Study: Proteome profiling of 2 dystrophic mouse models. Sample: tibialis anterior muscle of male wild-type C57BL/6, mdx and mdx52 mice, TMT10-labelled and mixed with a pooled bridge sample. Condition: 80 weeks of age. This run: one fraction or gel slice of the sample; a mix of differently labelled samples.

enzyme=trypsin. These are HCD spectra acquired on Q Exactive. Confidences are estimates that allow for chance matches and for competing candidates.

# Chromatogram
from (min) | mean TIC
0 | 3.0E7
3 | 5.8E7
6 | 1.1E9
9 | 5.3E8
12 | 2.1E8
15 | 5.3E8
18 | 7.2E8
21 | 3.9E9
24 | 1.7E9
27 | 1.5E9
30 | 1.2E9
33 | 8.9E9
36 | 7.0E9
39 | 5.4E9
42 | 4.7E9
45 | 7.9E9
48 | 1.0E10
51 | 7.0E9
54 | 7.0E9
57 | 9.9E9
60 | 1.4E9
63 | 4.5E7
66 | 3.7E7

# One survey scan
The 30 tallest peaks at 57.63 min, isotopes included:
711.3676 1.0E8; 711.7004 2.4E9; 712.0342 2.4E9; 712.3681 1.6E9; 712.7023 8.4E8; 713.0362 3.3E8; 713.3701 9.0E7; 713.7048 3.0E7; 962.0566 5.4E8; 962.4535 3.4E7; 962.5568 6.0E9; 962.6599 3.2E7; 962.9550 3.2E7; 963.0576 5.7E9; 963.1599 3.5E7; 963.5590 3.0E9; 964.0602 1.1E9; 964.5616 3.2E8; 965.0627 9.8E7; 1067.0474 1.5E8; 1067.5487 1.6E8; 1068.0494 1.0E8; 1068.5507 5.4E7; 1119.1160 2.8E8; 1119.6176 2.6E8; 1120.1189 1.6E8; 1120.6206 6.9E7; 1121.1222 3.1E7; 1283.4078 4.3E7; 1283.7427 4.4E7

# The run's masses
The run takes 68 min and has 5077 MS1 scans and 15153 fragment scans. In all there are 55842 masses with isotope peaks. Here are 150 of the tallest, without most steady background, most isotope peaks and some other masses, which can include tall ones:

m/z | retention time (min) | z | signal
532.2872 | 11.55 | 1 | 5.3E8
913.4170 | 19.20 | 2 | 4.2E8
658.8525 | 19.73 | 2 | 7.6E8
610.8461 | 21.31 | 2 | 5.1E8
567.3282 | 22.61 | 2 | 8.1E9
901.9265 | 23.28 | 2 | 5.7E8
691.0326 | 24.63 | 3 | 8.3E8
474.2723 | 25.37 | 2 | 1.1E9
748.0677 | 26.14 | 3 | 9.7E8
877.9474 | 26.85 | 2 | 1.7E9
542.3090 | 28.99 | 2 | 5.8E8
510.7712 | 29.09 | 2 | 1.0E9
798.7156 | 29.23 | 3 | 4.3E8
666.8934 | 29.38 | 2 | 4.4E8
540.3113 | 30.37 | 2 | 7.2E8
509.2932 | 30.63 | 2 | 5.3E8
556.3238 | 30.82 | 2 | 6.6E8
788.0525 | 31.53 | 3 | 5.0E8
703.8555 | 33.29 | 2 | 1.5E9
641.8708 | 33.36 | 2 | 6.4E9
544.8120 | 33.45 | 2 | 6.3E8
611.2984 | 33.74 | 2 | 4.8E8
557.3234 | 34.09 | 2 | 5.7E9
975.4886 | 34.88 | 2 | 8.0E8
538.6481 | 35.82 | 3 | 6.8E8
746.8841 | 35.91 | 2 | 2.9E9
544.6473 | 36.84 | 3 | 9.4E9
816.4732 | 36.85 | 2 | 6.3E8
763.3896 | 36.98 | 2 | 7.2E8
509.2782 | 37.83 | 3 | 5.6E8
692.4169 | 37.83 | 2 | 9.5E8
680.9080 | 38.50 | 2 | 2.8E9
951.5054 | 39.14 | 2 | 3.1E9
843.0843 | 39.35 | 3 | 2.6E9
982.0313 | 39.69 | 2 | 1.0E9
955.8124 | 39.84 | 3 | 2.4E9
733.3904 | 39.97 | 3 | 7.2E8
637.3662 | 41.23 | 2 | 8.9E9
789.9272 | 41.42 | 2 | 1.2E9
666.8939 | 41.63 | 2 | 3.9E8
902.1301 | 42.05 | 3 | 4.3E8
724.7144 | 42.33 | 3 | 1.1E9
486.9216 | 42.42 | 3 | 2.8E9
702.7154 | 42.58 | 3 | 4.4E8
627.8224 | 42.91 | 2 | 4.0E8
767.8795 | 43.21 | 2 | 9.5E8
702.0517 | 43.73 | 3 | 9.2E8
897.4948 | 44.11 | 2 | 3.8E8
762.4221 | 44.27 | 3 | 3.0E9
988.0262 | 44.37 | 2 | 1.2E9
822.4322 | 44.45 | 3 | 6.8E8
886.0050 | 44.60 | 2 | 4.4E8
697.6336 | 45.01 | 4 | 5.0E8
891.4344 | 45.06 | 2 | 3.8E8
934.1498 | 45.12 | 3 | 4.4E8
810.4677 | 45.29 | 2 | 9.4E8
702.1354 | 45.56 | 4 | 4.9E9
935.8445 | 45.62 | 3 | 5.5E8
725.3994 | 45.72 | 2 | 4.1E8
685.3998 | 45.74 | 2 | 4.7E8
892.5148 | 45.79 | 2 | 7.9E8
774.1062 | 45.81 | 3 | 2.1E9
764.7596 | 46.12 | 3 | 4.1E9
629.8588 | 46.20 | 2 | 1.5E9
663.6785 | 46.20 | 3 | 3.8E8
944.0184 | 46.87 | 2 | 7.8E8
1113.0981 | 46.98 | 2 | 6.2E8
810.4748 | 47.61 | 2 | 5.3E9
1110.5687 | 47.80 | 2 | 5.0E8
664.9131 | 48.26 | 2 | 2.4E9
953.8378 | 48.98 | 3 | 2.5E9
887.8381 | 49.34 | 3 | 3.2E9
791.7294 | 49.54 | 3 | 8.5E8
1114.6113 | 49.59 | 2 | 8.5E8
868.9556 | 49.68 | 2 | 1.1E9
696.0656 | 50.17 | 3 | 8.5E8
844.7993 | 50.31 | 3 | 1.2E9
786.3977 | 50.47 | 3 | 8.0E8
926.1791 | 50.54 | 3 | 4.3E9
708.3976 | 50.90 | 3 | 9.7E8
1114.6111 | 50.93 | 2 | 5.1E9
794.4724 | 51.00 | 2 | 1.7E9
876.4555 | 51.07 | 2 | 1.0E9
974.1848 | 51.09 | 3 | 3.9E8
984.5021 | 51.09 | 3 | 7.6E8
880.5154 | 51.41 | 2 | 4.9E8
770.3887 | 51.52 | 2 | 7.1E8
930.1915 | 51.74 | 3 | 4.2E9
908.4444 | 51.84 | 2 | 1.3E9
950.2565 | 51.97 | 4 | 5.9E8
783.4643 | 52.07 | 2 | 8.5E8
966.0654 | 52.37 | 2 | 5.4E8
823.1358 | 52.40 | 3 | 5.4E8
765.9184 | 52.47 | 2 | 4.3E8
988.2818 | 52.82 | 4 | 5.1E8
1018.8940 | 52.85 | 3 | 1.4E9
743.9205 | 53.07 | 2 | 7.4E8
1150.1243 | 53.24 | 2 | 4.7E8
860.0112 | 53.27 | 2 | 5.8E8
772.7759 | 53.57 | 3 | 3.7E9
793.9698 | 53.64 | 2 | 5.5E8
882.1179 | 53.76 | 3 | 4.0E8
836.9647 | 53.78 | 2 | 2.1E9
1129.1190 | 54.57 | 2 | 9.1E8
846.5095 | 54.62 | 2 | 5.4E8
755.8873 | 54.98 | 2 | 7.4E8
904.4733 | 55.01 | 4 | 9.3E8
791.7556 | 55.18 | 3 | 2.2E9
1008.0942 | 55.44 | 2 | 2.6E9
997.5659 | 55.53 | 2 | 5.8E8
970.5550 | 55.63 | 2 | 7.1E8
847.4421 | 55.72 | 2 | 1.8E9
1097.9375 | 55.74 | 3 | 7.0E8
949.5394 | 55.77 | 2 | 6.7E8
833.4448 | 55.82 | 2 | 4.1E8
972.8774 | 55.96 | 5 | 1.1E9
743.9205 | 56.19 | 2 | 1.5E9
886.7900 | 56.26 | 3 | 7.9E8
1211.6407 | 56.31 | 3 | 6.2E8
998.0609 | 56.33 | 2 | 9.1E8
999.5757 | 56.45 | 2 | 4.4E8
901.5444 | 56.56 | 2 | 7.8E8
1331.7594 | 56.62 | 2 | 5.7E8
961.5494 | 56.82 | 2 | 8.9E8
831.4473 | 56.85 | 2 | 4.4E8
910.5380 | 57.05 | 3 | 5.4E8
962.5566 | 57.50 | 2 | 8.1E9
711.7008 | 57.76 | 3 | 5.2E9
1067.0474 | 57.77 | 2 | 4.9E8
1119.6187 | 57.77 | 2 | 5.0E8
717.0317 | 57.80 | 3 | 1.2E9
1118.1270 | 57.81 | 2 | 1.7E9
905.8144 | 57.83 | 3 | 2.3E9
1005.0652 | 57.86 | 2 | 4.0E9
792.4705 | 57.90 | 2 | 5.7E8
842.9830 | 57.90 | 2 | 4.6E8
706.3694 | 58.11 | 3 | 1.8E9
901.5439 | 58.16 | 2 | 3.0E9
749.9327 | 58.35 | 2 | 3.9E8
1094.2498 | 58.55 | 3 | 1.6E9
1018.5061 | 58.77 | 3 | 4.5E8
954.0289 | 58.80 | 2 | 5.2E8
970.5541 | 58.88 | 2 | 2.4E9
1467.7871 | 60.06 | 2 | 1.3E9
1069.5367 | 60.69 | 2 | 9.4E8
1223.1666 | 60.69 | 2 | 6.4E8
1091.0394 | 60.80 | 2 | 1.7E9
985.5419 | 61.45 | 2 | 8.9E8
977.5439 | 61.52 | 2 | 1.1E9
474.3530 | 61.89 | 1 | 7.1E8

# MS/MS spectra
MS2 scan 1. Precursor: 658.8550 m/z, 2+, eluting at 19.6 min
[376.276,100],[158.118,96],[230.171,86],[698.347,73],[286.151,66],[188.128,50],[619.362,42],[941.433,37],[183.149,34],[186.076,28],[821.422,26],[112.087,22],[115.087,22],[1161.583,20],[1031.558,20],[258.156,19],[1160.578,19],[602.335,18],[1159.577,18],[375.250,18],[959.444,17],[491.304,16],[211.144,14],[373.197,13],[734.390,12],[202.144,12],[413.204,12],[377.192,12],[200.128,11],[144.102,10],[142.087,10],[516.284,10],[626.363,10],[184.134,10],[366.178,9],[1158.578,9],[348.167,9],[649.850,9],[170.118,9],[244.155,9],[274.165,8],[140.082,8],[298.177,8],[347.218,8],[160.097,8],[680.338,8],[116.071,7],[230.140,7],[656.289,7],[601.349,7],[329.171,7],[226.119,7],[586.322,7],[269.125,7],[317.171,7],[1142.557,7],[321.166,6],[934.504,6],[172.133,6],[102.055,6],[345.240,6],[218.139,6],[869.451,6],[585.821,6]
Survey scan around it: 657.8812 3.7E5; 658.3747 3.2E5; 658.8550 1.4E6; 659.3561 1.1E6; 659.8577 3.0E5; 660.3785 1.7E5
Peptide matches:
1. [+42.0106]-SRPLSDQDK[+229.1629] (confidence 0.99)
Fragment assignments: 102.055 [a1]; 112.087 [immonium R-NH3]; 183.149 [int(PL-CO)]; 211.144 [int(PL)]; 230.171 [tag ion]; 258.156 [a2]; 269.125 [b2-NH3]; 286.151 [b2]; 298.177 [int(PLS)]; 366.178 [b3-NH3]; 376.276 [y1]; 413.204 [int(PLSD)]; 491.304 [y2]; 516.284 [y7 2+]; 585.821 [y8-NH3 2+]; 586.322 [y8-NH3 2+ iso1]; 601.349 [y3-H2O]; 602.335 [y3-NH3]; 619.362 [y3]; 649.850 [precursor-H2O 2+]; 656.289 [int(PLSDQD)]; 680.338 [b6-H2O]; 698.347 [b6]; 734.390 [y4]; 821.422 [y5]; 934.504 [y6]; 941.433 [b8]; 1031.558 [y7]

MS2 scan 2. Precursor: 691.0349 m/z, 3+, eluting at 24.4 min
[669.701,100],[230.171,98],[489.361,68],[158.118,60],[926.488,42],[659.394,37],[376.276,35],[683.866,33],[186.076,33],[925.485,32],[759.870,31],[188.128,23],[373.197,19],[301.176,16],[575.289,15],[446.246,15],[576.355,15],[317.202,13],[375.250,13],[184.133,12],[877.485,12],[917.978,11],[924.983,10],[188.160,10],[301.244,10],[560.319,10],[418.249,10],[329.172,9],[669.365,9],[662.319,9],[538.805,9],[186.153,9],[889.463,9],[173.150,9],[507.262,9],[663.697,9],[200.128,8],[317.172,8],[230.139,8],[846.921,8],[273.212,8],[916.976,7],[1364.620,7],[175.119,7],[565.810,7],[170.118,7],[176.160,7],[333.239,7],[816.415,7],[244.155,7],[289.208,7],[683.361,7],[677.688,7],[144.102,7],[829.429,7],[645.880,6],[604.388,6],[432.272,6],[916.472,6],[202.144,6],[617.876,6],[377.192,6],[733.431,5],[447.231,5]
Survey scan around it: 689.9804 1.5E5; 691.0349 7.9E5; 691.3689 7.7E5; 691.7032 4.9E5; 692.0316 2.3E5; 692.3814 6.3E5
Peptide matches:
1. [+229.1629]-SEEDM[+15.9949]K[+229.1629]GSEDLK[+229.1629] (confidence 0.99)
Fragment assignments: 230.171 [tag ion]; 289.208 [a1]; 317.202 [b1]; 376.276 [y1]; 418.249 [a2]; 446.246 [b2]; 489.361 [y2]; 575.289 [b3]; 604.388 [y3]; 617.876 [y7 2+]; 669.701 [precursor-CH4SO 3+]; 733.431 [y4]; 877.485 [y6]

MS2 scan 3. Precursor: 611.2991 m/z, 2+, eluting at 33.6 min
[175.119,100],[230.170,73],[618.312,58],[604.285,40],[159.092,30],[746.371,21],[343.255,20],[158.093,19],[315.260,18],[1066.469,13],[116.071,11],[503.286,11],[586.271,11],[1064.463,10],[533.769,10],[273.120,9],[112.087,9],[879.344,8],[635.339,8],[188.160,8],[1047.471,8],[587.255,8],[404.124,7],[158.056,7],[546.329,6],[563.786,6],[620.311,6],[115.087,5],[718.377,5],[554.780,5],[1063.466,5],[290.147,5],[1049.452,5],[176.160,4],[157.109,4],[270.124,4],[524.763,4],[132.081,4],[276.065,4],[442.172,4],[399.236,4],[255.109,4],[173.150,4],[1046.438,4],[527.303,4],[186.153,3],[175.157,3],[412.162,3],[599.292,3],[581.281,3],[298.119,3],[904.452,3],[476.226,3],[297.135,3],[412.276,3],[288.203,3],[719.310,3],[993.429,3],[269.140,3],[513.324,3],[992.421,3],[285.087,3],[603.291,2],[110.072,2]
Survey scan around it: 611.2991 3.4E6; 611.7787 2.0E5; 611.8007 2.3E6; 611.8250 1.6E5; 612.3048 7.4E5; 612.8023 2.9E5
Peptide matches:
1. [+229.1629]-IC[+57.0215]DQWDR (confidence 0.99)
Fragment assignments: 112.087 [immonium R-NH3]; 157.109 [y1-H2O]; 158.093 [y1-NH3]; 159.092 [immonium W]; 175.119 [y1]; 230.170 [tag ion]; 273.120 [y2-NH3]; 276.065 [int(C[+57.0215]D)]; 290.147 [y2]; 315.260 [a1]; 343.255 [b1]; 404.124 [int(C[+57.0215]DQ)]; 476.226 [y3]; 503.286 [b2]; 586.271 [y4-H2O]; 587.255 [y4-NH3]; 604.285 [y4]; 618.312 [b3]; 718.377 [a4]; 719.310 [y5]; 746.371 [b4]; 879.344 [y6]; 1047.471 [b6]

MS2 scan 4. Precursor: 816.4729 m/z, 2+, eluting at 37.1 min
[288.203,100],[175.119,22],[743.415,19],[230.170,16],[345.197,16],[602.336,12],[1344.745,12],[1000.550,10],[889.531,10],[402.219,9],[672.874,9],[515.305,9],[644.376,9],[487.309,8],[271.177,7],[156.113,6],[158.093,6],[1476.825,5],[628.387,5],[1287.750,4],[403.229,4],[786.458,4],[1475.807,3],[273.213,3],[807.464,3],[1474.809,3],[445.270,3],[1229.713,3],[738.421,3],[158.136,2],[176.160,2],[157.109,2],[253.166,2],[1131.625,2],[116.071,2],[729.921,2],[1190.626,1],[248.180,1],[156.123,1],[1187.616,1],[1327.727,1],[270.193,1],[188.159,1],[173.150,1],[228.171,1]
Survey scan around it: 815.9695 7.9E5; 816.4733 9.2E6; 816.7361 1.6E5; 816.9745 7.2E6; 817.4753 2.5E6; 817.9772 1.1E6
Peptide matches:
1. [+229.1629]-DGIIDK[+229.1629]EDLR (confidence 0.99)
Fragment assignments: 157.109 [y1-H2O]; 158.093 [y1-NH3]; 175.119 [y1]; 230.170 [tag ion]; 270.193 [y2-H2O]; 271.177 [y2-NH3]; 288.203 [y2]; 345.197 [b1]; 402.219 [b2]; 403.229 [y3]; 445.270 [y5 2+]; 487.309 [a3]; 515.305 [b3]; 602.336 [int(DK[+229.1629]E)]; 628.387 [b4]; 644.376 [y9 2+]; 672.874 [b8 2+]; 743.415 [b5]; 807.464 [precursor-H2O 2+]; 889.531 [y5]; 1229.713 [b7]; 1287.750 [y9]; 1327.727 [b8-NH3]; 1344.745 [b8]

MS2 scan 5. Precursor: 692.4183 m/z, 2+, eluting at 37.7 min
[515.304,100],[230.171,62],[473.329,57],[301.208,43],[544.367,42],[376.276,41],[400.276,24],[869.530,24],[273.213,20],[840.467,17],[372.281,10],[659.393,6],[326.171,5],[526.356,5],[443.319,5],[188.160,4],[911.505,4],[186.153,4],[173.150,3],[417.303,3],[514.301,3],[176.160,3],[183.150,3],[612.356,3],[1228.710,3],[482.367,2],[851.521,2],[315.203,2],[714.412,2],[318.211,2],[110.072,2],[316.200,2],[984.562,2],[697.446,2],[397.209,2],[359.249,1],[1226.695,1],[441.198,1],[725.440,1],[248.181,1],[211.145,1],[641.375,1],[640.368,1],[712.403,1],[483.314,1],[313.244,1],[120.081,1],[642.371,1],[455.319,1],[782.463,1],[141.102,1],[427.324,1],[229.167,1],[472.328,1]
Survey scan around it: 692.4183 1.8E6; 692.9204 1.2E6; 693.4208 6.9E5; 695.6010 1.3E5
Peptide matches:
1. [+229.1629]-AVDPIDAPK[+229.1629] (confidence 0.99)
Fragment assignments: 183.150 [int(PI-CO)]; 211.145 [int(PI)]; 230.171 [tag ion]; 273.213 [a1]; 301.208 [b1]; 326.171 [int(DPI)]; 359.249 [y1-NH3]; 372.281 [a2]; 376.276 [y1]; 397.209 [int(PIDA)]; 400.276 [b2]; 441.198 [int(DPID)]; 455.319 [y2-H2O]; 473.329 [y2]; 515.304 [b3]; 526.356 [y3-H2O]; 544.367 [y3]; 612.356 [b4]; 642.371 [y4-NH3]; 659.393 [y4]; 697.446 [a5]; 725.440 [b5]; 840.467 [b6]; 851.521 [y6-H2O]; 869.530 [y6]; 911.505 [b7]; 984.562 [y7]

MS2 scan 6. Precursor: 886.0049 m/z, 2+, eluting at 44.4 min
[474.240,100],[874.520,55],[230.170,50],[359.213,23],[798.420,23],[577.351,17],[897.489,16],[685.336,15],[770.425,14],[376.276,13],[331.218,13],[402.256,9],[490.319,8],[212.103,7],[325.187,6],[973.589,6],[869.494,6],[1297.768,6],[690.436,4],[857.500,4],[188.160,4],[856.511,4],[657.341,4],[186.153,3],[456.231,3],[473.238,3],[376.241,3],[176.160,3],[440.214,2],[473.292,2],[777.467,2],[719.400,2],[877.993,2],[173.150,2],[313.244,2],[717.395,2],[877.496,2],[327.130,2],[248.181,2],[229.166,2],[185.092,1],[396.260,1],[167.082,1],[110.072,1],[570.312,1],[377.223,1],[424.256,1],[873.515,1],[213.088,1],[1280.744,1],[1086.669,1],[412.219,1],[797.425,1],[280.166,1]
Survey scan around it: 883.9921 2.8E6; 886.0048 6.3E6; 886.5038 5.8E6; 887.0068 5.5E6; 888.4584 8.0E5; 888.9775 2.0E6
Peptide matches:
1. [+229.1629]-EDPNLVPSISNK[+229.1629] (confidence 0.99)
Fragment assignments: 167.082 [int(PS-H2O)]; 185.092 [int(PS)]; 212.103 [int(PN)]; 213.088 [int(DP)]; 230.170 [tag ion]; 325.187 [int(PNL)]; 327.130 [int(DPN)]; 331.218 [a1]; 359.213 [b1]; 376.276 [y1]; 424.256 [int(PNLV)]; 440.214 [int(DPNL)]; 456.231 [b2-H2O]; 473.292 [y2-NH3]; 474.240 [b2]; 490.319 [y2]; 577.351 [y3]; 657.341 [a4]; 685.336 [b4]; 690.436 [y4]; 770.425 [a5]; 777.467 [y5]; 798.420 [b5]; 856.511 [y6-H2O]; 857.500 [y6-NH3]; 869.494 [a6]; 874.520 [y6]; 877.496 [precursor-NH3 2+]; 877.993 [precursor-NH3 2+ iso1]; 897.489 [b6]; 973.589 [y7]; 1086.669 [y8]; 1280.744 [y10-NH3]; 1297.768 [y10]

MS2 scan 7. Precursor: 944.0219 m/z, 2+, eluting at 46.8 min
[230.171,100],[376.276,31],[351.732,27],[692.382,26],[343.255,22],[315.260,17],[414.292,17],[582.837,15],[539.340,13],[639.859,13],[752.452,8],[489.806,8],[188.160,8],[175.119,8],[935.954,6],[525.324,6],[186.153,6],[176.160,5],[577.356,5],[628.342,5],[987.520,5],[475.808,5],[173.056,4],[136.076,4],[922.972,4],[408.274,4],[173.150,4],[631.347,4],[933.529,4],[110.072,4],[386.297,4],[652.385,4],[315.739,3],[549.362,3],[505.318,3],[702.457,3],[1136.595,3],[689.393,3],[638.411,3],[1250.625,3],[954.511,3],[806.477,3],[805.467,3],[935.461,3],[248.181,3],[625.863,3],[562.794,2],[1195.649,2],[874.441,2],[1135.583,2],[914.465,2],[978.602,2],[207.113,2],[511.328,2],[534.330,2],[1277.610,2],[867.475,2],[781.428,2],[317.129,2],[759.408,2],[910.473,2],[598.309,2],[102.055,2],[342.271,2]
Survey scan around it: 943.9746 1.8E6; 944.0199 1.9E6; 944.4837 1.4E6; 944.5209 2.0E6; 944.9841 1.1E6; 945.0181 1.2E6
Peptide matches:
1. [+229.1629]-IAYDLQSDNVYK[+229.1629] (confidence 0.99)
Fragment assignments: 136.076 [immonium Y]; 230.171 [tag ion]; 315.260 [a1]; 343.255 [b1]; 376.276 [y1]; 386.297 [a2]; 414.292 [b2]; 539.340 [y2]; 549.362 [a3]; 577.356 [b3]; 638.411 [y3]; 692.382 [b4]; 752.452 [y4]; 805.467 [b5]; 806.477 [b5 iso1]; 867.475 [y5]; 933.529 [b6]; 954.511 [y6]; 1135.583 [b8]; 1136.595 [b8 iso1]; 1195.649 [y8]

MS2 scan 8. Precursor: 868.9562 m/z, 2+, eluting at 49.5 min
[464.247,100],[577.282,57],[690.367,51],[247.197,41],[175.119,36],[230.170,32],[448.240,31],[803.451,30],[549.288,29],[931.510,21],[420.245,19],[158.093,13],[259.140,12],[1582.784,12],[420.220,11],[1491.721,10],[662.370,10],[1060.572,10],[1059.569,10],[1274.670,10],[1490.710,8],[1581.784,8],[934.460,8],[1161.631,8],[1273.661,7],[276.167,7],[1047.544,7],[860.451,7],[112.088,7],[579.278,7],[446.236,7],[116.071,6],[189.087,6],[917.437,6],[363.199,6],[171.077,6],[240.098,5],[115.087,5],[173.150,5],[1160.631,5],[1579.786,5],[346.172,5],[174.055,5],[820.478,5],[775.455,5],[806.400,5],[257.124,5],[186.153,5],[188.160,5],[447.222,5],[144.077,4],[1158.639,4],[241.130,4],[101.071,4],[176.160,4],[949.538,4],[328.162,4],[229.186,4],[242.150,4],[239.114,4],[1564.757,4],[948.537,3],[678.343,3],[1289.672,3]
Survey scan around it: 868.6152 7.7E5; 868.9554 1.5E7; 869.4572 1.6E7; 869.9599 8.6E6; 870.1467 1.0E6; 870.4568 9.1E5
Peptide matches:
1. [+229.1629]-W[+31.9898]ELLQQVDTSTR (confidence 0.90)
Fragment assignments: 101.071 [immonium Q]; 112.088 [immonium R-NH3]; 158.093 [y1-NH3]; 171.077 [int(TS-H2O)]; 175.119 [y1]; 189.087 [int(TS)]; 230.170 [tag ion]; 242.150 [int(LQ)]; 257.124 [int(QQ)]; 259.140 [y2-NH3]; 276.167 [y2]; 346.172 [y3-NH3]; 363.199 [y3]; 420.245 [a1]; 446.236 [y4-H2O]; 447.222 [y4-NH3]; 448.240 [b1]; 464.247 [y4]; 549.288 [a2]; 577.282 [b2]; 579.278 [y5]; 662.370 [a3]; 678.343 [y6]; 690.367 [b3]; 775.455 [a4]; 803.451 [b4]; 806.400 [y7]; 917.437 [y8-NH3]; 931.510 [b5]; 934.460 [y8]; 1047.544 [y9]; 1059.569 [b6]; 1060.572 [b6 iso1]; 1158.639 [b7]; 1160.631 [y10]; 1273.661 [b8]; 1274.670 [b8 iso1]; 1289.672 [y11]

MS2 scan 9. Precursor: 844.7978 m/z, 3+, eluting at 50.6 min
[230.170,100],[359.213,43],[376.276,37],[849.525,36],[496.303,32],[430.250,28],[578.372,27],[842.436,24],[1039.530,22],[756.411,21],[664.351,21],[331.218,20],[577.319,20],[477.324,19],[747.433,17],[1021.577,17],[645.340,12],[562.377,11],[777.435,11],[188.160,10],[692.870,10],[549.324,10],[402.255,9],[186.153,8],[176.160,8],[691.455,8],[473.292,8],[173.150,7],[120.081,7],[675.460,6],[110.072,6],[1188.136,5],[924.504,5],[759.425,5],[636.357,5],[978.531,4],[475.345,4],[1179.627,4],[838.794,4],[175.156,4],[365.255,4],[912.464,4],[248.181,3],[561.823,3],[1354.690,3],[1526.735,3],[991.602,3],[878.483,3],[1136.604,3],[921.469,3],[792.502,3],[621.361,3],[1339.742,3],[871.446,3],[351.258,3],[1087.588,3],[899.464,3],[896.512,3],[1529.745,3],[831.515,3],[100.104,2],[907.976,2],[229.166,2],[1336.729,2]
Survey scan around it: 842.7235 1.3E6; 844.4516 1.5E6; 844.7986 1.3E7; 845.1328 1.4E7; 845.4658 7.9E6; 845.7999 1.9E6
Peptide matches:
1. [+229.1629]-EAFSLFDK[+229.1629]DGDGTITTK[+229.1629] (confidence 0.99)
Fragment assignments: 120.081 [immonium F]; 230.170 [tag ion]; 331.218 [a1]; 359.213 [b1]; 376.276 [y1]; 402.255 [a2]; 430.250 [b2]; 473.292 [int(DK[+229.1629])]; 477.324 [y2]; 549.324 [a3]; 577.319 [b3]; 578.372 [y3]; 636.357 [a4]; 645.340 [int(DK[+229.1629]DG)]; 664.351 [b4]; 691.455 [y4]; 747.433 [y10 2+]; 756.411 [b9 2+]; 759.425 [b5-H2O]; 777.435 [b5]; 792.502 [y5]; 831.515 [y6-H2O]; 838.794 [precursor-H2O 3+]; 842.436 [b11 2+]; 849.525 [y6]; 878.483 [y12 2+]; 896.512 [a6]; 912.464 [b13-H2O 2+]; 921.469 [b13 2+]; 924.504 [b6]; 978.531 [y14 2+]; 1021.577 [y8]; 1039.530 [b7]; 1087.588 [y16 2+]; 1136.604 [y9]

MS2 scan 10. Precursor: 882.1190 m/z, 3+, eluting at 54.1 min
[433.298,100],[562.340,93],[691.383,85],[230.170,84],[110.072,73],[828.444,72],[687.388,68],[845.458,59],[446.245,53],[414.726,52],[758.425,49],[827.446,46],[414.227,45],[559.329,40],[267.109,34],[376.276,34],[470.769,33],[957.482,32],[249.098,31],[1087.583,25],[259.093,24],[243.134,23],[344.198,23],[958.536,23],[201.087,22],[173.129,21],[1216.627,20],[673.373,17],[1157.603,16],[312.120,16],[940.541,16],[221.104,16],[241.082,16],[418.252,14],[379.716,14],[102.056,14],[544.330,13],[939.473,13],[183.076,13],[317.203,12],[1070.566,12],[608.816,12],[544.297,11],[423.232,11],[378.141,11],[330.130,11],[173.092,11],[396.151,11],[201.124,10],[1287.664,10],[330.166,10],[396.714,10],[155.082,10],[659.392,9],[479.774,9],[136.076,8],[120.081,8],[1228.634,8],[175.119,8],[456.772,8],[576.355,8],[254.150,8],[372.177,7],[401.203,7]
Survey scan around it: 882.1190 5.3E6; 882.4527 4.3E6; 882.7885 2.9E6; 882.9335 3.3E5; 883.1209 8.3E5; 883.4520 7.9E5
Peptide matches:
1. [+229.1629]-SELQASLEEAEASLEHEEGK[+229.1629] (confidence 0.99)
Fragment assignments: 102.056 [immonium E]; 110.072 [immonium H]; 173.092 [int(EA-CO)]; 173.129 [int(SL-CO)]; 183.076 [int(EA-H2O)]; 201.087 [int(EA)]; 201.124 [int(SL)]; 230.170 [tag ion]; 241.082 [int(EE-H2O)]; 243.134 [int(EL)]; 249.098 [int(EH-H2O)]; 259.093 [int(EE)]; 267.109 [int(EH)]; 312.120 [int(EEA-H2O)]; 317.203 [b1]; 330.130 [int(EEA)]; 330.166 [int(SLE)]; 372.177 [int(LEE)]; 376.276 [y1]; 378.141 [int(EHE-H2O)]; 396.151 [int(EHE)]; 401.203 [int(ASLE)]; 414.726 [y5 2+]; 418.252 [a2]; 433.298 [y2]; 446.245 [b2]; 544.330 [y3-H2O]; 559.329 [b3]; 562.340 [y3]; 659.392 [a4]; 673.373 [y4-H2O]; 687.388 [b4]; 691.383 [y4]; 758.425 [b5]; 827.446 [b6-H2O]; 828.444 [y5]; 845.458 [b6]; 939.473 [y6-H2O]; 957.482 [y6]; 958.536 [b7]; 1070.566 [y7]; 1087.583 [b8]; 1157.603 [y8]; 1216.627 [b9]; 1228.634 [y9]; 1287.664 [b10]

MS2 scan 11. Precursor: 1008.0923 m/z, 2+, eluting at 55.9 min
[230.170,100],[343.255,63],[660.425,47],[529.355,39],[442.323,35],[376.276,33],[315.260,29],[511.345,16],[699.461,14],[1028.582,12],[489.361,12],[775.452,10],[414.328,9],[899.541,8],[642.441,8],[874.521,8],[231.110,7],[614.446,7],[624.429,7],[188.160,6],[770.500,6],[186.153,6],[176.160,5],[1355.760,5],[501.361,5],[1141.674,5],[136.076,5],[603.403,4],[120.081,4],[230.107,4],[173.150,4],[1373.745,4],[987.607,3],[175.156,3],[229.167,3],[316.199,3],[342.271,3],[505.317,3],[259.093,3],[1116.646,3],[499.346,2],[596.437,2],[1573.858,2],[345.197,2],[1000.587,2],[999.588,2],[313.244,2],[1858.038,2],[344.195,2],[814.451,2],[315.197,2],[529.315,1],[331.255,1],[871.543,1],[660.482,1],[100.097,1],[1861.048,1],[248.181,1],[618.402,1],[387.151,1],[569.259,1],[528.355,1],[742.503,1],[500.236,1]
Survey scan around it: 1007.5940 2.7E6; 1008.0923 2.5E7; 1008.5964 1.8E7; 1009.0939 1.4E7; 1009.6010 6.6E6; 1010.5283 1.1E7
Peptide matches:
1. [+229.1629]-LVSIGAEEIVDGNLK[+229.1629] (confidence 0.99)
Fragment assignments: 230.170 [tag ion]; 259.093 [int(EE)]; 315.260 [a1]; 343.255 [b1]; 376.276 [y1]; 387.151 [int(GAEE)]; 414.328 [a2]; 442.323 [b2]; 489.361 [y2]; 501.361 [a3]; 511.345 [b3-H2O]; 529.355 [b3]; 603.403 [y3]; 614.446 [a4]; 624.429 [b4-H2O]; 642.441 [b4]; 660.425 [y4]; 699.461 [b5]; 742.503 [a6]; 770.500 [b6]; 775.452 [y5]; 871.543 [a7]; 874.521 [y6]; 899.541 [b7]; 987.607 [y7]; 999.588 [precursor-NH3 2+]; 1000.587 [a8]; 1028.582 [b8]; 1116.646 [y8]; 1141.674 [b9]; 1355.760 [b11]; 1373.745 [y11]; 1573.858 [y13]

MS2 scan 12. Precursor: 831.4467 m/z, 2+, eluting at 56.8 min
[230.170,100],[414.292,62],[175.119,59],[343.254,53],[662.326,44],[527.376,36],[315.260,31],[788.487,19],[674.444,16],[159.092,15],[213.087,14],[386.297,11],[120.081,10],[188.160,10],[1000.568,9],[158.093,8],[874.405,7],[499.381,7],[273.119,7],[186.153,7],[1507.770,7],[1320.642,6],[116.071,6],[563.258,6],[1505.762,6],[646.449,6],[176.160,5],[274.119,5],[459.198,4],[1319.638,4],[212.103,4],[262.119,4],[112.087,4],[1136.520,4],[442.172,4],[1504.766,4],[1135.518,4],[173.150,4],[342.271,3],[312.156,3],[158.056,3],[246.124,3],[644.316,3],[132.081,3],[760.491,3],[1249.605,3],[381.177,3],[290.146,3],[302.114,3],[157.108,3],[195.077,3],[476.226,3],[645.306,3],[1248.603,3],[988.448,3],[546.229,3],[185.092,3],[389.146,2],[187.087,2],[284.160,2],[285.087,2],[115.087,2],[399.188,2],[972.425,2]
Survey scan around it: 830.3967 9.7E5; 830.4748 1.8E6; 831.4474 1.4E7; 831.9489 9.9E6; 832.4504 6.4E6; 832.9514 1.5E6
Peptide matches:
1. [+229.1629]-LALFNPDVSWDR (confidence 0.99)
Fragment assignments: 112.087 [immonium R-NH3]; 120.081 [immonium F]; 157.108 [y1-H2O]; 158.093 [y1-NH3]; 159.092 [immonium W]; 175.119 [y1]; 185.092 [int(PD-CO)]; 212.103 [int(NP)]; 213.087 [int(PD)]; 230.170 [tag ion]; 246.124 [int(SW-CO)]; 262.119 [int(FN)]; 273.119 [y2-NH3]; 274.119 [int(SW)]; 290.146 [y2]; 302.114 [int(WD)]; 312.156 [int(PDV)]; 315.260 [a1]; 343.254 [b1]; 386.297 [a2]; 389.146 [int(SWD)]; 399.188 [int(PDVS)]; 414.292 [b2]; 459.198 [y3-NH3]; 476.226 [y3]; 499.381 [a3]; 527.376 [b3]; 546.229 [y4-NH3]; 563.258 [y4]; 644.316 [y5-H2O]; 645.306 [y5-NH3]; 646.449 [a4]; 662.326 [y5]; 674.444 [b4]; 760.491 [a5]; 788.487 [b5]; 874.405 [y7]; 988.448 [y8]; 1000.568 [b7]; 1135.518 [y9]; 1136.520 [y9 iso1]; 1248.603 [y10]; 1249.605 [y10 iso1]; 1319.638 [y11]; 1320.642 [y11 iso1]

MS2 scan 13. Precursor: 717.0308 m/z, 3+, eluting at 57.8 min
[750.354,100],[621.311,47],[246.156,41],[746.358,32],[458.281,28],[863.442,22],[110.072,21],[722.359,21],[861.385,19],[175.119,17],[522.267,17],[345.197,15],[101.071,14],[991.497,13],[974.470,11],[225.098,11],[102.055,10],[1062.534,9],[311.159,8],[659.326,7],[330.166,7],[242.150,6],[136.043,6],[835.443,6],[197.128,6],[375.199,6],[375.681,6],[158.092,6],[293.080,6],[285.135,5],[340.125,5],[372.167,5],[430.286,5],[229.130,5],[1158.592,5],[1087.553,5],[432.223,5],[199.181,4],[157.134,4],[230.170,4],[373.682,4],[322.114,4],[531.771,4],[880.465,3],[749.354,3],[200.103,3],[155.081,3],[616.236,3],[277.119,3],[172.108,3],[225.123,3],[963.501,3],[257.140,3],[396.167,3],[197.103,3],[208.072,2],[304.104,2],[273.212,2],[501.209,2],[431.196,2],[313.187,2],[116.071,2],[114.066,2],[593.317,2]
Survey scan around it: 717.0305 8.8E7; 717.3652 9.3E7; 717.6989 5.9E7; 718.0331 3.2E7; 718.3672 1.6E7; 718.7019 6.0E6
Peptide matches:
1. [+229.1629]-DLM[+31.9898]ELQALIDSHFEAR (confidence 0.90)
Fragment assignments: 101.071 [immonium Q]; 102.055 [immonium E]; 110.072 [immonium H]; 158.092 [y1-NH3]; 172.108 [int(QA-CO)]; 175.119 [y1]; 197.103 [int(SH-CO)]; 200.103 [int(QA)]; 225.098 [int(SH)]; 229.130 [y2-NH3]; 230.170 [tag ion]; 242.150 [int(LQ)]; 246.156 [y2]; 257.140 [int(HF-CO)]; 277.119 [int(FE)]; 285.135 [int(HF)]; 293.080 [int(M[+31.9898]E)]; 313.187 [int(LQA)]; 322.114 [int(DSH-H2O)]; 330.166 [y5 2+]; 340.125 [int(DSH)]; 345.197 [b1]; 372.167 [int(SHF)]; 373.682 [y6 2+]; 375.199 [y3]; 430.286 [a2]; 431.196 [y7 2+]; 458.281 [b2]; 501.209 [int(SHFE)]; 522.267 [y4]; 593.317 [a3]; 621.311 [b3]; 659.326 [y5]; 722.359 [a4]; 746.358 [y6]; 750.354 [b4]; 835.443 [a5]; 861.385 [y7]; 863.442 [b5]; 963.501 [a6]; 974.470 [y8]; 991.497 [b6]; 1062.534 [b7]; 1087.553 [y9]; 1158.592 [y10]

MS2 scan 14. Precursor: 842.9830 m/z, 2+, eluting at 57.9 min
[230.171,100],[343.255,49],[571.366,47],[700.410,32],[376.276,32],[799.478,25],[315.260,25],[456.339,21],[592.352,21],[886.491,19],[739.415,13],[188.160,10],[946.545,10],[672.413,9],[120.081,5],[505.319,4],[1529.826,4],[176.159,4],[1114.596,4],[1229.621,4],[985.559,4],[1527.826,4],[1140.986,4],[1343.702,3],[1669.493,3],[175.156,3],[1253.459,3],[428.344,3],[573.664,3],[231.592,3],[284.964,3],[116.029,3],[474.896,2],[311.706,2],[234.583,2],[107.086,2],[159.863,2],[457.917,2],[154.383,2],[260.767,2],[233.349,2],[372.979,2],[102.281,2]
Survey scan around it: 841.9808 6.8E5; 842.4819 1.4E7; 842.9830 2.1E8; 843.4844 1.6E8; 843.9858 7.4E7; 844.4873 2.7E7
Peptide matches:
1. [+229.1629]-LLDEVFFSEK[+229.1629] (confidence 0.99)
Fragment assignments: 120.081 [immonium F]; 230.171 [tag ion]; 315.260 [a1]; 343.255 [b1]; 376.276 [y1]; 428.344 [a2]; 456.339 [b2]; 505.319 [y2]; 571.366 [b3]; 592.352 [y3]; 672.413 [a4]; 700.410 [b4]; 739.415 [y4]; 799.478 [b5]; 886.491 [y5]; 946.545 [b6]; 985.559 [y6]; 1114.596 [y7]; 1229.621 [y8]

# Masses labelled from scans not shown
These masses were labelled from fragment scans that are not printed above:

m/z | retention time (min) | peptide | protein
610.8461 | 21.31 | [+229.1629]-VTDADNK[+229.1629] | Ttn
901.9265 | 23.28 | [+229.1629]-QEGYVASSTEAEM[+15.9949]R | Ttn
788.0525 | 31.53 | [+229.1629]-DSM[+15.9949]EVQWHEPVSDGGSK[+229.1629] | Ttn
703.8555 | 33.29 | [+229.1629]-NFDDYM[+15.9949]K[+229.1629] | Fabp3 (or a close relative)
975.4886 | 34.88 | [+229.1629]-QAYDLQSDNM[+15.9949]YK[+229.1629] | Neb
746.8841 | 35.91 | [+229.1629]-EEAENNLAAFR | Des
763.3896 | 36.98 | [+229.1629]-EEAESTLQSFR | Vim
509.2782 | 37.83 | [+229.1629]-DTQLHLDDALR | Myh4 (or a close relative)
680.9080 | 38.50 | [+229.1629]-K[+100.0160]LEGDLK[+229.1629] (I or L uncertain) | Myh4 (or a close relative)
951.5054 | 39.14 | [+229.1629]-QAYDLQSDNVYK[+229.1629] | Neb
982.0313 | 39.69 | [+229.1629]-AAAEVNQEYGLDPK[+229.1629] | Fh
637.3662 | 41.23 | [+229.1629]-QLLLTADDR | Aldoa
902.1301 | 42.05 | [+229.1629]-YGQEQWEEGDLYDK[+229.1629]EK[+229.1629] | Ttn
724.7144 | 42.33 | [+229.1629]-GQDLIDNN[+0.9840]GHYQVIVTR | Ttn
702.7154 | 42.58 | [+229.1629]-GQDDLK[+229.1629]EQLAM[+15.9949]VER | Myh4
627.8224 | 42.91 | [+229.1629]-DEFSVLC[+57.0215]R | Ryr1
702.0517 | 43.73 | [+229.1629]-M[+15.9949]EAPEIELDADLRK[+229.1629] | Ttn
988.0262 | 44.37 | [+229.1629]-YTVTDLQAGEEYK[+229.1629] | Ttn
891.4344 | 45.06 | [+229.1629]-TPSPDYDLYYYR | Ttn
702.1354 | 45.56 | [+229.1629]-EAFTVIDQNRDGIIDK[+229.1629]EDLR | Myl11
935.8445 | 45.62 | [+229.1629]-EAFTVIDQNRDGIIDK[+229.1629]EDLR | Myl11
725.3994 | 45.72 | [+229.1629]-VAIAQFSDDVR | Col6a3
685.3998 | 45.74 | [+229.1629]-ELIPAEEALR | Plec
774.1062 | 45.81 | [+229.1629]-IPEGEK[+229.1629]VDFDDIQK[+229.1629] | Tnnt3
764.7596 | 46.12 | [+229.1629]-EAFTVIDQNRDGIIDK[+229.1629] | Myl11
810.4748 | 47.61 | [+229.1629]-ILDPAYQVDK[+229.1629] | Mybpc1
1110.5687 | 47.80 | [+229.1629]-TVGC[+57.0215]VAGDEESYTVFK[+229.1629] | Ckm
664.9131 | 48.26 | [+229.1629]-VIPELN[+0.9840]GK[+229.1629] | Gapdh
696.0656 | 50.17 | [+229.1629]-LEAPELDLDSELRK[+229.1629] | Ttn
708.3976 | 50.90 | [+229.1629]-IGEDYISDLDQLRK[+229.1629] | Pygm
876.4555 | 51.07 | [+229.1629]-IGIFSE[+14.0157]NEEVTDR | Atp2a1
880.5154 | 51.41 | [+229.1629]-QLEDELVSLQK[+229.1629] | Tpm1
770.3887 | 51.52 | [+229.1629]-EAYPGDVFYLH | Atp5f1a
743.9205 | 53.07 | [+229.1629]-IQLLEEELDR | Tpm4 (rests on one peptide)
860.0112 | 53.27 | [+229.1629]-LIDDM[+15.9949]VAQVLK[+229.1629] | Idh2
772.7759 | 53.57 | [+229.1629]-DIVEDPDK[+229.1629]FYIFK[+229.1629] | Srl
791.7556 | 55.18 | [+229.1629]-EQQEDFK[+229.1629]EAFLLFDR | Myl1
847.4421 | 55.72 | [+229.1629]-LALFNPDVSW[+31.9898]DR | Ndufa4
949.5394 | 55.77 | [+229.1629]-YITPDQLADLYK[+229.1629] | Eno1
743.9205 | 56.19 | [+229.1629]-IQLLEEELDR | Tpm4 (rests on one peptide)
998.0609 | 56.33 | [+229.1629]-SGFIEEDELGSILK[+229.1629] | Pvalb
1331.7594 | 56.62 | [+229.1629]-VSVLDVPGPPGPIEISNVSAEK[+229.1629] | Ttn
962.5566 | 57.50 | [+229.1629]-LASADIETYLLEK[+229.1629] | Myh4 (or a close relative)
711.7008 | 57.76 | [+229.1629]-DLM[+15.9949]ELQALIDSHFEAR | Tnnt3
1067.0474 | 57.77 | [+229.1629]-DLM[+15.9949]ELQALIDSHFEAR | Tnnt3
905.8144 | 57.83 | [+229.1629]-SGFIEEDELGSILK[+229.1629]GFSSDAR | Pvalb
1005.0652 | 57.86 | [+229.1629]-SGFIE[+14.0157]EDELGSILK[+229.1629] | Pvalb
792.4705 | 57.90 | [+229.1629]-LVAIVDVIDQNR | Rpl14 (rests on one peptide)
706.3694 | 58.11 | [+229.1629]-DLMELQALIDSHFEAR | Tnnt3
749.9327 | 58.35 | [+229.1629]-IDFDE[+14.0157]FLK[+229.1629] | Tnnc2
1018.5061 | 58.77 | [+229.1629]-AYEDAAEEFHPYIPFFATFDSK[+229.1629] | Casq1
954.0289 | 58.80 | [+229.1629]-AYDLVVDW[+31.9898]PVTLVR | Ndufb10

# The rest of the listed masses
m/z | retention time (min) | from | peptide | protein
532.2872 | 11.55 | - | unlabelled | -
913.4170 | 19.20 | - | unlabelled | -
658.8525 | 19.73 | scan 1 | [+42.0106]-SRPLSDQDK[+229.1629] | Pygm
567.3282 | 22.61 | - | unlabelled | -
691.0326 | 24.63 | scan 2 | [+229.1629]-SEEDM[+15.9949]K[+229.1629]GSEDLK[+229.1629] | Mb
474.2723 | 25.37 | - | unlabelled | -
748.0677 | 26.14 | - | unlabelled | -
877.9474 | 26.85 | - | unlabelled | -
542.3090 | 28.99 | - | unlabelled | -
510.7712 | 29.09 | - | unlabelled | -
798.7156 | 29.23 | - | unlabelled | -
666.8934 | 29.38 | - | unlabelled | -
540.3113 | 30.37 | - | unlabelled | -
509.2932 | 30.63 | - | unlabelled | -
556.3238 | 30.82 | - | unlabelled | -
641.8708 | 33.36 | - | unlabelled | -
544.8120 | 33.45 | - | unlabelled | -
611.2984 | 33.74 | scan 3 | [+229.1629]-IC[+57.0215]DQWDR | Actn2
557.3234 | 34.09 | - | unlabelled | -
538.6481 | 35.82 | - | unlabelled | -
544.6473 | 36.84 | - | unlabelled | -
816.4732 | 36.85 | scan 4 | [+229.1629]-DGIIDK[+229.1629]EDLR | Myl11
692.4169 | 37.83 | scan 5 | [+229.1629]-AVDPIDAPK[+229.1629] | Ttn
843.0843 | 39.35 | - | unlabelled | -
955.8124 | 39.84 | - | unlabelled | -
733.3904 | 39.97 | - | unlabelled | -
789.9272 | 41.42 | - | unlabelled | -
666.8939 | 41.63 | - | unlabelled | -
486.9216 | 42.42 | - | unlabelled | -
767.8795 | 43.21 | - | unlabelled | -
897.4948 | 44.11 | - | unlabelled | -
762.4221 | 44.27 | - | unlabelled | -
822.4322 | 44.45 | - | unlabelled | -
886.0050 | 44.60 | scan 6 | [+229.1629]-EDPNLVPSISNK[+229.1629] | Cox5b
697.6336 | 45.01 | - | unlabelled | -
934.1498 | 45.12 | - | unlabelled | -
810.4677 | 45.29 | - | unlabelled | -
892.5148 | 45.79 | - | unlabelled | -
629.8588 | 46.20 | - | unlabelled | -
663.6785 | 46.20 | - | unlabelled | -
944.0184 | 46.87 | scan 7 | [+229.1629]-IAYDLQSDNVYK[+229.1629] | Neb
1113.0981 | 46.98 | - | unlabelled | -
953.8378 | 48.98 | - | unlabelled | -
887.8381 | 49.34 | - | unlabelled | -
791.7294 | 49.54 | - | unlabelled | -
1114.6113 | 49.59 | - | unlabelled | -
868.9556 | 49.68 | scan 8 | [+229.1629]-W[+31.9898]ELLQQVDTSTR | KRT1 of Homo sapiens (or a close relative), a contaminant
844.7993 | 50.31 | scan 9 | [+229.1629]-EAFSLFDK[+229.1629]DGDGTITTK[+229.1629] | Calm1
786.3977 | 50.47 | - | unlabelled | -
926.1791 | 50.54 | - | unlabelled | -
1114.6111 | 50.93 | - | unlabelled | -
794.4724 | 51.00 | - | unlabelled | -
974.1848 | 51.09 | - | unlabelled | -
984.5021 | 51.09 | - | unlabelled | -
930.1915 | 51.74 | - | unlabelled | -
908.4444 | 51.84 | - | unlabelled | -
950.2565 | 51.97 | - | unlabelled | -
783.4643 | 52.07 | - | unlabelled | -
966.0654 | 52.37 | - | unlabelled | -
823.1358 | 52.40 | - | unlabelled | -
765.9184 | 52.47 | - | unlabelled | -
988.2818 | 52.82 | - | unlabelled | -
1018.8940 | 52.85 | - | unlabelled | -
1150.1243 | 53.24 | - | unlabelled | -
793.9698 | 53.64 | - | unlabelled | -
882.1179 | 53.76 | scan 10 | [+229.1629]-SELQASLEEAEASLEHEEGK[+229.1629] | Myh4
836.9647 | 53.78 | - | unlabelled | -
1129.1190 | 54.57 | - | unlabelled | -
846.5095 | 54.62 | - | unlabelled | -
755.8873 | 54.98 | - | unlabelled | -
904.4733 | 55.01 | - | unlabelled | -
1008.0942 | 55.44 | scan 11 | [+229.1629]-LVSIGAEEIVDGNLK[+229.1629] | Actn3
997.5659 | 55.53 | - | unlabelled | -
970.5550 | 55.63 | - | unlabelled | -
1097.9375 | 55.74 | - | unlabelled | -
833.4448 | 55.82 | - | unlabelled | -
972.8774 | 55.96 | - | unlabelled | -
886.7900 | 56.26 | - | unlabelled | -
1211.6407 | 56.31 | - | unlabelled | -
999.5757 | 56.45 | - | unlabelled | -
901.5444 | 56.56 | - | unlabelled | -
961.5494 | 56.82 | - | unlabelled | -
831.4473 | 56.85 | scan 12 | [+229.1629]-LALFNPDVSWDR | Ndufa4
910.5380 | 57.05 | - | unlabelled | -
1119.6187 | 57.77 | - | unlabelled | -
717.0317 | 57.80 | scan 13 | [+229.1629]-DLM[+31.9898]ELQALIDSHFEAR | Tnnt3
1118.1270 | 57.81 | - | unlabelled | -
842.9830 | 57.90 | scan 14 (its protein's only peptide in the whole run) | [+229.1629]-LLDEVFFSEK[+229.1629] | Psma4 (rests on one peptide)
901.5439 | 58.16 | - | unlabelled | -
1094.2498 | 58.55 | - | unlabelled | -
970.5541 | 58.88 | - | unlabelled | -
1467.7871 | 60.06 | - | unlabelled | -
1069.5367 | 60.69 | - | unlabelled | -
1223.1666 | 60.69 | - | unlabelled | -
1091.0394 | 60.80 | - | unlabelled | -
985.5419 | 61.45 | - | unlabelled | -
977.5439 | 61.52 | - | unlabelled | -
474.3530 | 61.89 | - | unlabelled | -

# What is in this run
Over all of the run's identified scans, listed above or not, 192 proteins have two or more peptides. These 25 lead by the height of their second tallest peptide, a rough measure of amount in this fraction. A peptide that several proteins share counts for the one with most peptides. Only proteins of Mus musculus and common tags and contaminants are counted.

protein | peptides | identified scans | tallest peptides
Myosin regulatory light chain 11 (Myl11, P97457) | 15 | 51 | 4.9E9 4.1E9 6.3E8
Myosin-4 (Myh4, Q5SX39) | 94 | 182 | 8.1E9 2.8E9 5.6E8
Parvalbumin alpha (Pvalb, P32848) | 6 | 11 | 4.0E9 2.3E9 1.7E8
Troponin T, fast skeletal muscle (Tnnt3, Q9QZ47) | 5 | 24 | 5.2E9 2.1E9 1.7E7
Actin, alpha skeletal muscle (Acta1, P68134) | 13 | 28 | 2.0E9 1.6E9 1.2E9
Titin (Ttn, A2ASS6) | 152 | 215 | 1.2E9 1.1E9 9.5E8
Creatine kinase M-type (Ckm, P07310) | 12 | 29 | 8.7E9 9.0E8 5.0E8
Nebulin (Neb, A0A571BF58) | 52 | 59 | 3.1E9 8.0E8 7.8E8
Glycogen phosphorylase, muscle form (Pygm, Q9WUB3) | 13 | 17 | 9.7E8 7.6E8 3.5E8
Tropomyosin alpha-1 chain (Tpm1, P58771) | 20 | 31 | 5.7E9 4.9E8 3.1E8
Alpha-actinin-2 (Actn2, Q9JI91) | 12 | 24 | 1.4E9 4.8E8 2.0E7
Plectin (Plec, Q9QXS1) | 19 | 22 | 4.7E8 2.9E8 2.4E8
Alpha-actinin-3 (Actn3, O88990) | 16 | 21 | 2.6E9 2.4E8 1.2E8
Glycogen debranching enzyme (Agl, F8VPN4) | 5 | 7 | 3.0E8 2.4E8 2.6E7
Glyceraldehyde-3-phosphate dehydrogenase (Gapdh, P16858) | 5 | 9 | 2.4E9 2.2E8 1.8E7
Isocitrate dehydrogenase [NADP], mitochondrial (Idh2, P54071) | 4 | 8 | 5.8E8 2.2E8 2.0E7
Calmodulin-1 (Calm1, P0DP26) | 4 | 6 | 1.2E9 2.0E8 1.1E8
Fructose-bisphosphate aldolase A (Aldoa, P05064) | 10 | 21 | 8.9E9 1.8E8 1.0E8
Sarcalumenin (Srl, Q7TQ48) | 6 | 12 | 3.7E9 1.6E8 2.8E7
Sarcoplasmic/endoplasmic reticulum calcium ATPase 1 (Atp2a1, Q8R429) | 17 | 23 | 1.0E9 1.3E8 8.8E7
Troponin C, skeletal muscle (Tnnc2, P20801) | 11 | 14 | 3.9E8 8.5E7 5.6E7
Myosin light chain 1/3, skeletal muscle isoform (Myl1, P05977) | 8 | 17 | 2.2E9 7.8E7 2.0E7
Secernin-3 (Scrn3, Q3TMH2) | 2 | 2 | 8.6E7 7.2E7
Beta-enolase (Eno3, P21550) | 7 | 10 | 7.3E7 6.3E7 1.4E7
Desmin (Des, P31001) | 7 | 11 | 2.9E9 6.2E7 4.9E7